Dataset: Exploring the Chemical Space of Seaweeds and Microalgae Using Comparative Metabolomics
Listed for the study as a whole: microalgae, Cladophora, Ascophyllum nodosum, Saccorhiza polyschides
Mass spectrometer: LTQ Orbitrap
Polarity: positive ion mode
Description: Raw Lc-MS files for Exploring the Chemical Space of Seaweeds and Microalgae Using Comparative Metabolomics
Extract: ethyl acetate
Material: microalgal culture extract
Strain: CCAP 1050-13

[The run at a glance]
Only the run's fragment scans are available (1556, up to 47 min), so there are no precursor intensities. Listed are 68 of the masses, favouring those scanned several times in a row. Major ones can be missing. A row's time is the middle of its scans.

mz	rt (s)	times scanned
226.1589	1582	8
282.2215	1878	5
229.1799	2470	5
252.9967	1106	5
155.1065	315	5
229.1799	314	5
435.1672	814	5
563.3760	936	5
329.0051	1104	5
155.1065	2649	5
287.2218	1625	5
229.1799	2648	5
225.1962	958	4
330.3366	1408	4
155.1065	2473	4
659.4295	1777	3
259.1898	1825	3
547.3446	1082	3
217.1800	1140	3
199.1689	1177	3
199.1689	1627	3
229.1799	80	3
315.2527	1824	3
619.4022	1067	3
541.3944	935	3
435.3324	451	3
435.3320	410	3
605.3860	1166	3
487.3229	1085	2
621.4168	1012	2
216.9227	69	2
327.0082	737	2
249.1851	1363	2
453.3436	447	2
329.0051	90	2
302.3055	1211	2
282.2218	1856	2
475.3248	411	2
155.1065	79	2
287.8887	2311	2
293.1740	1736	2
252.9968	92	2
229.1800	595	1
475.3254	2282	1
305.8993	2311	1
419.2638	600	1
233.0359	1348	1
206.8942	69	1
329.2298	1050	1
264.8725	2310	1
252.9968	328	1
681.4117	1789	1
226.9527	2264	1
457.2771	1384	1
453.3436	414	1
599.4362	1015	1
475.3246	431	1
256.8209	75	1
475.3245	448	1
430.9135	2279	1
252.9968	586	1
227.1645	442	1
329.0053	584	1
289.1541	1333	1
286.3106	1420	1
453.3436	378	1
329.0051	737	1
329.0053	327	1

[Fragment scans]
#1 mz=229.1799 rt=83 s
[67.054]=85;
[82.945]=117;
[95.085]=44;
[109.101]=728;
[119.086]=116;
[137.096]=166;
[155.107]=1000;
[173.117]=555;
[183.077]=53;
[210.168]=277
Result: Ion C13H25O3+, likely [M+H]+ of C13H24O3; structure open.
Fragment ions: 67.054 C5H7+; 95.085 C7H11+; 109.101 C8H13+; 119.086 C9H11+; 155.107 C9H15O2+; 173.117 C9H17O3+

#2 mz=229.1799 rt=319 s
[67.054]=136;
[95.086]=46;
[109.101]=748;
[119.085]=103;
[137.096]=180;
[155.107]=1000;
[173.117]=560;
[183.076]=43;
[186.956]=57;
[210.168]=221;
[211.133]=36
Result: Ion C13H25O3+, likely [M+H]+ of C13H24O3; structure open.
Fragment ions: 67.054 C5H7+; 95.086 C7H11+; 109.101 C8H13+; 119.085 C9H11+; 155.107 C9H15O2+; 173.117 C9H17O3+

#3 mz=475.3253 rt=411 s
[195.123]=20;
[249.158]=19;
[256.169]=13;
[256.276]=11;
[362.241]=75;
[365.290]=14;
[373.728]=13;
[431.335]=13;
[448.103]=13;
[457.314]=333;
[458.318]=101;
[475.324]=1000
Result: Ion C24H44N4NaO4+, likely [M+Na]+ of C24H44N4O4; structure open.
Fragment ions: 249.158 C12H22N2NaO2+; 362.241 C18H33N3NaO3+; 457.314 C24H42N4NaO3+; 475.324 C24H44N4NaO4+ (precursor)
Chance of each structure for C24H44N4O4 [M+Na]+: 25% O=C1CCCCCNC(=O)CCCCCNC(=O)CCCCCNC(=O)CCCCCN1; 16% CC(C)CC1NC(=O)C(CC(C)C)NC(=O)C(CC(C)C)NC(=O)C(CC(C)C)NC1=O; 4% O=C1CCCCC(=O)NCCCCCCNC(=O)CCCCC(=O)NCCCCCCN1; 55% not listed

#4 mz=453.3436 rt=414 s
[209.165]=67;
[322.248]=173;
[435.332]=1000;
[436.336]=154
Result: Appears at about the same time as scan 3, and together they fit one molecule, C24H44N4O4, as [M+Na]+ there and [M+H]+ here. [M+H]+ of C24H44N4O4; best candidate, uncertain: O=C1CCCCCNC(=O)CCCCCNC(=O)CCCCCNC(=O)CCCCCN1.
Fragment ions: 209.165 C12H21N2O+; 322.248 C18H32N3O2+; 435.332 C24H43N4O3+
Chance of each structure for C24H44N4O4 [M+H]+: 65% O=C1CCCCCNC(=O)CCCCCNC(=O)CCCCCNC(=O)CCCCCN1; 35% not listed

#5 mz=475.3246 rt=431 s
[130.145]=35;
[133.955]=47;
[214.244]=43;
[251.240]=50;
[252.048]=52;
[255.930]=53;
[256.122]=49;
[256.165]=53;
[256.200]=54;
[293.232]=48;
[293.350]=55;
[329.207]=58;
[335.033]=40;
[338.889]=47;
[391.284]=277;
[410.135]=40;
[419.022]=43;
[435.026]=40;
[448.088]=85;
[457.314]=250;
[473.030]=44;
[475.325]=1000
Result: Ion C24H44N4NaO4+, likely [M+Na]+ of C24H44N4O4; structure open. A better scan would help confirm this.
Fragment ions: 256.200 C11H27N3NaO2+; 293.232 C14H30N4NaO+; 329.207 C17H28N3NaO2+•; 457.314 C24H42N4NaO3+; 475.325 C24H44N4NaO4+ (precursor)
Chance of each structure for C24H44N4O4 [M+Na]+: 20% O=C1CCCCCNC(=O)CCCCCNC(=O)CCCCCNC(=O)CCCCCN1; 13% CC(C)CC1NC(=O)C(CC(C)C)NC(=O)C(CC(C)C)NC(=O)C(CC(C)C)NC1=O; 3% O=C1CCCCC(=O)NCCCCCCNC(=O)CCCCC(=O)NCCCCCCN1; 64% not listed

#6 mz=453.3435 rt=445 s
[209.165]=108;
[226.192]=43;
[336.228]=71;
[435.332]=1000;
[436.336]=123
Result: [M+H]+ of C24H44N4O4; best candidate, uncertain: O=C1CCCCC(=O)NCCCCCCNC(=O)CCCCC(=O)NCCCCCCN1. Likely class: Lactams.
Fragment ions: 209.165 C12H21N2O+; 226.192 C12H24N3O+; 336.228 C18H30N3O3+; 435.332 C24H43N4O3+
Chance of each structure for C24H44N4O4 [M+H]+: 65% O=C1CCCCC(=O)NCCCCCCNC(=O)CCCCC(=O)NCCCCCCN1; 8% O=C1CCCCCNC(=O)CCCCCNC(=O)CCCCCNC(=O)CCCCCN1; 27% not listed

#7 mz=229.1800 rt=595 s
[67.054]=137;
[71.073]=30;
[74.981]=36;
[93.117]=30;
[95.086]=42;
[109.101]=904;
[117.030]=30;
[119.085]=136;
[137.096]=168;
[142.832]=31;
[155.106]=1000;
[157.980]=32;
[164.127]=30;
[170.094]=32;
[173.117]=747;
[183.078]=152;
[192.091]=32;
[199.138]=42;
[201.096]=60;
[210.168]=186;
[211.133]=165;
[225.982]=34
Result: Ion C13H25O3+, likely [M+H]+ of C13H24O3; structure open.
Fragment ions: 67.054 C5H7+; 95.086 C7H11+; 109.101 C8H13+; 119.085 C9H11+; 155.106 C9H15O2+; 173.117 C9H17O3+

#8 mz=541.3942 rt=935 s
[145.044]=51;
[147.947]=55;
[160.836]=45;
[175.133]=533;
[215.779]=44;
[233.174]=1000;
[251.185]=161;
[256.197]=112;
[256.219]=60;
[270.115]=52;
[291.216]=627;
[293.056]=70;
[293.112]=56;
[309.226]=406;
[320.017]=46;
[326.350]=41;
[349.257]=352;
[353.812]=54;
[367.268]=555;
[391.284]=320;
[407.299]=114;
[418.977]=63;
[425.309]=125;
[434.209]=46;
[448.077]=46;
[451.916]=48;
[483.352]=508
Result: Likely PPG (9), CC(O)COC(C)COC(C)COC(C)COC(C)COC(C)COC(C)COC(C)COC(C)CO (C27H56O10, [M+H]+).
Fragment ions: 175.133 C9H19O3+; 233.174 C12H25O4+; 251.185 C12H27O5+; 291.216 C15H31O5+; 407.299 C21H43O7+; 483.352 C24H51O9+
Chance of each structure for C27H56O10 [M+H]+: 73% PPG (9), CC(O)COC(C)COC(C)COC(C)COC(C)COC(C)COC(C)COC(C)COC(C)CO; 27% not listed

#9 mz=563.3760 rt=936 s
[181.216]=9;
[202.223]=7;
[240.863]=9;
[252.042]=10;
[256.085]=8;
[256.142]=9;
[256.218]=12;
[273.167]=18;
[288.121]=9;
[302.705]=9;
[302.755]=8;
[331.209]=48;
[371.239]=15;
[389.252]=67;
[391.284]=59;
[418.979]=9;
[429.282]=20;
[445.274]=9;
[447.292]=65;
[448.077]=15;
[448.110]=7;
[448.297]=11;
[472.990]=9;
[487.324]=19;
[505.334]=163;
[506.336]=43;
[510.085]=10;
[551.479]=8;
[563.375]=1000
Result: Comes out with scan 8, and together they fit one molecule, C27H56O10, as [M+H]+ there and [M+Na]+ here. [M+Na]+ of C27H56O10; a weak lead is PPG (9), CC(O)COC(C)COC(C)COC(C)COC(C)COC(C)COC(C)COC(C)COC(C)CO or something close to it.
Fragment ions: 273.167 C12H26NaO5+; 331.209 C15H32NaO6+; 389.252 C18H38NaO7+; 391.284 C24H39O4+; 429.282 C21H42NaO7+; 447.292 C21H44NaO8+; 487.324 C24H48NaO8+; 505.334 C24H50NaO9+; 563.375 C27H56NaO10+ (precursor)
Chance of each structure for C27H56O10 [M+Na]+: 47% PPG (9), CC(O)COC(C)COC(C)COC(C)COC(C)COC(C)COC(C)COC(C)COC(C)CO; 53% not listed

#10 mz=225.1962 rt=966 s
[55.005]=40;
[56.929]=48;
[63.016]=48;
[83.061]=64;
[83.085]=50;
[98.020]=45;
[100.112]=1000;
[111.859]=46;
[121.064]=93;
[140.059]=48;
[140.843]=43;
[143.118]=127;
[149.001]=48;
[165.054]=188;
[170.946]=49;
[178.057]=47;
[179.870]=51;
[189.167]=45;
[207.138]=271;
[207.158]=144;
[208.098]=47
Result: Likely Dicyclohexylurea, O=C(NC1CCCCC1)NC1CCCCC1 (C13H24N2O, [M+H]+).
Fragment ions: 83.061 C4H7N2+; 83.085 C6H11+ from *C1CCCCC1; 100.112 C6H14N+ from *NC1CCCCC1; 121.064 C8H9O+; 143.118 C7H15N2O+ from *NC(=O)NC1CCCCC1
Chance of each structure for C13H24N2O [M+H]+: 77% Dicyclohexylurea, O=C(NC1CCCCC1)NC1CCCCC1; 23% not listed

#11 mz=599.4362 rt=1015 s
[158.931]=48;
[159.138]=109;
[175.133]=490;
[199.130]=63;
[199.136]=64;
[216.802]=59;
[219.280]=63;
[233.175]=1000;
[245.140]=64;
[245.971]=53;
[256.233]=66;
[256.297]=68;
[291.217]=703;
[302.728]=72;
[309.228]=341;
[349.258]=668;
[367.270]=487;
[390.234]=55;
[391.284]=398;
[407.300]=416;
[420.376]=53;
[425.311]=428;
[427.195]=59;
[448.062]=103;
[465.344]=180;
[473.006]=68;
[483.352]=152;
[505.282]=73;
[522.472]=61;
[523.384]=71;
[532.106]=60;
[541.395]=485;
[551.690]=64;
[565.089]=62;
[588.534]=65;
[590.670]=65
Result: [M+H]+ of C30H62O11; best candidate, uncertain: PPG (10), CC(O)COC(C)COC(C)COC(C)COC(C)COC(C)COC(C)COC(C)COC(C)COC(C)CO. Likely class: Organooxygen compounds.
Fragment ions: 159.138 C9H19O2+; 175.133 C9H19O3+; 233.175 C12H25O4+; 291.217 C15H31O5+; 309.228 C15H33O6+; 349.258 C18H37O6+; 367.270 C18H39O7+; 407.300 C21H43O7+; 425.311 C21H45O8+; 483.352 C24H51O9+; 523.384 C27H55O9+; 541.395 C27H57O10+
Chance of each structure for C30H62O11 [M+H]+: 67% PPG (10), CC(O)COC(C)COC(C)COC(C)COC(C)COC(C)COC(C)COC(C)COC(C)COC(C)CO; 33% not listed

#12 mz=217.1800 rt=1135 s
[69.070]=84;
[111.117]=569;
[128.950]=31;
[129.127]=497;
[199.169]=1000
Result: Ion C12H25O3+, likely [M+H]+ of C12H24O3; structure open.
Fragment ions: 69.070 C5H9+; 111.117 C8H15+; 129.127 C8H17O+; 199.169 C12H23O2+
Chance of each structure for C12H24O3 [M+H]+: 10% CC(C)C(=O)OCC(C)(C)C(O)C(C)C; 3% 3-hydroxy-2,4,4-trimethylpentyl 2-methylpropanoate, CC(C)C(=O)OCC(C)C(O)C(C)(C)C; 87% not listed

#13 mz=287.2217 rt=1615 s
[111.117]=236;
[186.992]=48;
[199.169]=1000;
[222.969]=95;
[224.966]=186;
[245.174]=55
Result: Ion C16H31O4+, likely [M+H]+ of C16H30O4; structure open.
Fragment ions: 111.117 C8H15+; 199.169 C12H23O2+; 245.174 C13H25O4+
Chance of each structure for C16H30O4 [M+H]+: 19% 2,2,4-Trimethyl-1,3-pentadienol diisobutyrate, CC(C)C(=O)OCC(C)(C)C(OC(=O)C(C)C)C(C)C; 4% CCCOC(=O)C(C)(C)CCC(C)(C)C(=O)OCCC (in silico); 3% dipropyl 2-(2-methylpropyl)-2-propan-2-ylpropanedioate, CCCOC(=O)C(CC(C)C)(C(=O)OCCC)C(C)C; 74% not listed

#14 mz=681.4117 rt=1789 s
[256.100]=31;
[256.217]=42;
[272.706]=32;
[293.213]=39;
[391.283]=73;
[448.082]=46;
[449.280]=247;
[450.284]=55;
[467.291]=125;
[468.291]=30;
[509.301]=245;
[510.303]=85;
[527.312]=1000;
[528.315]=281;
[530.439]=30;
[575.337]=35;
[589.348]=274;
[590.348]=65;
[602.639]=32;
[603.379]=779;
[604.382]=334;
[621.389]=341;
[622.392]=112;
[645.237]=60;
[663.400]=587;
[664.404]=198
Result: [M+Na]+ of C42H58O6; best candidate, uncertain: Fucoxanthin, CC(=O)OC1CC(C)(C)C(=C=CC(C)=CC=CC(C)=CC=CC=C(C)C=CC=C(C)C(=O)CC23OC2(C)CC(O)CC3(C)C)C(C)(O)C1. Likely class: Prenol lipids.
Fragment ions: 391.283 C24H39O4+; 449.280 C31H38NaO+; 467.291 C31H40NaO2+; 509.301 C33H42NaO3+; 527.312 C33H44NaO4+; 589.348 C35H50NaO6+; 603.379 C40H52NaO3+; 663.400 C42H56NaO5+
Chance of each structure for C42H58O6 [M+Na]+: 65% Fucoxanthin, CC(=O)OC1CC(C)(C)C(=C=CC(C)=CC=CC(C)=CC=CC=C(C)C=CC=C(C)C(=O)CC23OC2(C)CC(O)CC3(C)C)C(C)(O)C1; 3% CC(=O)OC1CC(C)(C)C2(C=CC(C)=CC=CC(C)=CC=CC=C(C)C=CC=C(C)C(=O)CC34OC3(C)CC(O)CC4(C)C)OC2(C)C1; 32% not listed

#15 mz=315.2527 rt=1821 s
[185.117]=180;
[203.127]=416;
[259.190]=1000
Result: Likely Dibutyl sebacate, CCCCOC(=O)CCCCCCCCC(=O)OCCCC (C18H34O4, [M+H]+). Likely class: Fatty Acyls.
Fragment ions: 185.117 C10H17O3+; 203.127 C10H19O4+; 259.190 C14H27O4+ from *OC(=O)CCCCCCCCC(=O)OCCCC
Chance of each structure for C18H34O4 [M+H]+: 87% Dibutyl sebacate, CCCCOC(=O)CCCCCCCCC(=O)OCCCC; 13% not listed

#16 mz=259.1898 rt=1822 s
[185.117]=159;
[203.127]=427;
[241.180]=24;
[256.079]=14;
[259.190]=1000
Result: Ion C14H27O4+, likely [M+H]+ of C14H26O4; structure open. A better scan would help confirm this.
Fragment ions: 185.117 C10H17O3+; 203.127 C10H19O4+; 241.180 C14H25O3+; 259.190 C14H27O4+ (precursor)
Chance of each structure for C14H26O4 [M+H]+: 8% dibutyladipate, CCCCOC(=O)CCCCC(=O)OCCCC; 4% Diisobutyl adipate, CC(C)COC(=O)CCCCC(=O)OCC(C)C; 3% 10-butoxy-10-oxodecanoic acid, CCCCOC(=O)CCCCCCCCC(=O)O (in silico); 85% not listed

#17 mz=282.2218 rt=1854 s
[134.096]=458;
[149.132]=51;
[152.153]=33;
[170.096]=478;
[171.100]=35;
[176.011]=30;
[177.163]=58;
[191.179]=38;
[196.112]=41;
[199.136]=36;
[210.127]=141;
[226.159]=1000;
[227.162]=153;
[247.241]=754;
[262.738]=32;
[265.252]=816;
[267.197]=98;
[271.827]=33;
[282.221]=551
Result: Ion C20H28N+, likely [M+H]+ of C20H27N; structure open.
Fragment ions: 134.096 C9H12N+; 149.132 C11H17+; 170.096 C12H12N+; 177.163 C13H21+; 196.112 C14H14N+; 210.127 C15H16N+; 226.159 C16H20N+; 282.221 C20H28N+ (precursor)

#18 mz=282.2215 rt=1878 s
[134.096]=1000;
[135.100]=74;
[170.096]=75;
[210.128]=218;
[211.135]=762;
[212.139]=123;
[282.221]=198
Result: Ion C20H28N+, likely [M+H]+ of C20H27N; structure open.
Fragment ions: 134.096 C9H12N+; 170.096 C12H12N+; 210.128 C15H16N+; 211.135 C15H17N+•; 282.221 C20H28N+ (precursor)
Chance of each structure for C20H27N [M+H]+: 32% N-phenyl-4-(2,4,4-trimethylpentan-2-yl)aniline, CC(C)(C)CC(C)(C)c1ccc(Nc2ccccc2)cc1; 4% DBDPA, CC(C)(C)c1ccc(Nc2ccc(C(C)(C)C)cc2)cc1; 64% not listed

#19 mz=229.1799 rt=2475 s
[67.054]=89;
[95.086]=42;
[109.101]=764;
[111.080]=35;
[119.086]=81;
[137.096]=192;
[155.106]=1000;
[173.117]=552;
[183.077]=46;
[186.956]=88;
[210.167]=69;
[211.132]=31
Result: Ion C13H25O3+, likely [M+H]+ of C13H24O3; structure open.
Fragment ions: 67.054 C5H7+; 95.086 C7H11+; 109.101 C8H13+; 119.086 C9H11+; 155.106 C9H15O2+; 173.117 C9H17O3+

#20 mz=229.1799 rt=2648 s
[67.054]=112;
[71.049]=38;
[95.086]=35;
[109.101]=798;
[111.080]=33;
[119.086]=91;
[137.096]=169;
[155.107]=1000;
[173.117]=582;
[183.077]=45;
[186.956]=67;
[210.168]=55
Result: Ion C13H25O3+, likely [M+H]+ of C13H24O3; structure open.
Fragment ions: 67.054 C5H7+; 109.101 C8H13+; 119.086 C9H11+; 155.107 C9H15O2+; 173.117 C9H17O3+

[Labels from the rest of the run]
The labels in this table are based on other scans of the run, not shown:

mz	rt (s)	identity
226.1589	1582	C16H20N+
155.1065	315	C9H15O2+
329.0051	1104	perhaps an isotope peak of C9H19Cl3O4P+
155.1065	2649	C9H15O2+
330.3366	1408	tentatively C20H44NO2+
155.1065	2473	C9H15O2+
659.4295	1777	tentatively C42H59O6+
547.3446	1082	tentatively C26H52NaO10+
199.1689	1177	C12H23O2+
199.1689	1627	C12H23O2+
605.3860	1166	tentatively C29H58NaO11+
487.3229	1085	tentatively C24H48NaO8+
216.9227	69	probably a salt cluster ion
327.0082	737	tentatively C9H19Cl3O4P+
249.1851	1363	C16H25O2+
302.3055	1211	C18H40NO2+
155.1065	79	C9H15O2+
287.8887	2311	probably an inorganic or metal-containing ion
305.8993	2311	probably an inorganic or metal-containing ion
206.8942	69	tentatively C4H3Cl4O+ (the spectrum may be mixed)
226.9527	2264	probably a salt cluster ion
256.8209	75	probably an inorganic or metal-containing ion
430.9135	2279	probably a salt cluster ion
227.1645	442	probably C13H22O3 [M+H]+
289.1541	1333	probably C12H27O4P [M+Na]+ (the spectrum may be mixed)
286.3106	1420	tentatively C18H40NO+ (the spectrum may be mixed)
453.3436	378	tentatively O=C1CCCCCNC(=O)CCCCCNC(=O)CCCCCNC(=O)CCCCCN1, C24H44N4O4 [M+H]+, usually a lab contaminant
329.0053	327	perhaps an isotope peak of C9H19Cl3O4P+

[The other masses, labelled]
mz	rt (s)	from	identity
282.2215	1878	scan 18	probably C20H27N [M+H]+
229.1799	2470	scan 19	probably C13H24O3 [M+H]+
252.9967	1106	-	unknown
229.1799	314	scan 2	probably C13H24O3 [M+H]+
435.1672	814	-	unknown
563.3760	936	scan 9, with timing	probably [M+Na]+ of the molecule that gives 541.3944 (likely PPG (9)), usually a lab contaminant
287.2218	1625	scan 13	probably C16H30O4 [M+H]+
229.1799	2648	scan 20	probably C13H24O3 [M+H]+
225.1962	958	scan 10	likely Dicyclohexylurea, C13H24N2O [M+H]+, usually a lab contaminant
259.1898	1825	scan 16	probably C14H26O4 [M+H]+
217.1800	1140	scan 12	probably C12H24O3 [M+H]+
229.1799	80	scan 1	probably C13H24O3 [M+H]+
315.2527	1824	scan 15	likely Dibutyl sebacate, C18H34O4 [M+H]+, usually a lab contaminant
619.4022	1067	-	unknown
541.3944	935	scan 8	likely PPG (9), C27H56O10 [M+H]+, usually a lab contaminant
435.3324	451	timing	probably [M+H-H2O]+ of the molecule that gives 453.3436 (tentatively O=C1CCCCC(=O)NCCCCCCNC(=O)CCCCC(=O)NCCCCCCN1), usually a lab contaminant
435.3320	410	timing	probably [M+H-H2O]+ of the molecule that gives 453.3436 (tentatively O=C1CCCCCNC(=O)CCCCCNC(=O)CCCCCNC(=O)CCCCCN1), usually a lab contaminant
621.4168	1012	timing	probably [M+Na]+ of the molecule that gives 599.4362 (tentatively PPG (10)), usually a lab contaminant
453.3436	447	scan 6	tentatively O=C1CCCCC(=O)NCCCCCCNC(=O)CCCCC(=O)NCCCCCCN1, C24H44N4O4 [M+H]+, usually a lab contaminant
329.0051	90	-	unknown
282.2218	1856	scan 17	probably C20H27N [M+H]+
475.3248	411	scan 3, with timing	probably [M+Na]+ of the molecule that gives 453.3436 (tentatively O=C1CCCCCNC(=O)CCCCCNC(=O)CCCCCNC(=O)CCCCCN1), usually a lab contaminant
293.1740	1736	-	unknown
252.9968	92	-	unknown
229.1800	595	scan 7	probably C13H24O3 [M+H]+
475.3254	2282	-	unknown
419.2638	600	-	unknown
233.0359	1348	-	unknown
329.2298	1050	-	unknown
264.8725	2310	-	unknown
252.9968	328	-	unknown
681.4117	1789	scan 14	tentatively Fucoxanthin, C42H58O6 [M+Na]+
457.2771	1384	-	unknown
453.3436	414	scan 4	tentatively O=C1CCCCCNC(=O)CCCCCNC(=O)CCCCCNC(=O)CCCCCN1, C24H44N4O4 [M+H]+, usually a lab contaminant
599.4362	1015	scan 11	tentatively PPG (10), C30H62O11 [M+H]+, usually a lab contaminant
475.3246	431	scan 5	probably C24H44N4O4 [M+Na]+
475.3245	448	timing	probably [M+Na]+ of the molecule that gives 453.3436 (tentatively O=C1CCCCC(=O)NCCCCCCNC(=O)CCCCC(=O)NCCCCCCN1), usually a lab contaminant
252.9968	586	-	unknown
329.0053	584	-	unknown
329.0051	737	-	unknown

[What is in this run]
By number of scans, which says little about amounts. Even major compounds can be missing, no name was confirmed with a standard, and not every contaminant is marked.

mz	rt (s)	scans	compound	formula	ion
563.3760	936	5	likely PPG (9), usually a lab contaminant	C27H56O10	probably [M+Na]+
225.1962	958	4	likely Dicyclohexylurea, usually a lab contaminant	C13H24N2O	[M+H]+
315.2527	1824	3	likely Dibutyl sebacate, usually a lab contaminant	C18H34O4	[M+H]+
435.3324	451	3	tentatively O=C1CCCCC(=O)NCCCCCCNC(=O)CCCCC(=O)NCCCCCCN1, usually a lab contaminant	C24H44N4O4	probably [M+H-H2O]+
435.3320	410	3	tentatively O=C1CCCCCNC(=O)CCCCCNC(=O)CCCCCNC(=O)CCCCCN1, usually a lab contaminant	C24H44N4O4	probably [M+H-H2O]+
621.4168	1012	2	tentatively PPG (10), usually a lab contaminant	C30H62O11	probably [M+Na]+
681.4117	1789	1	tentatively Fucoxanthin	C42H58O6	[M+Na]+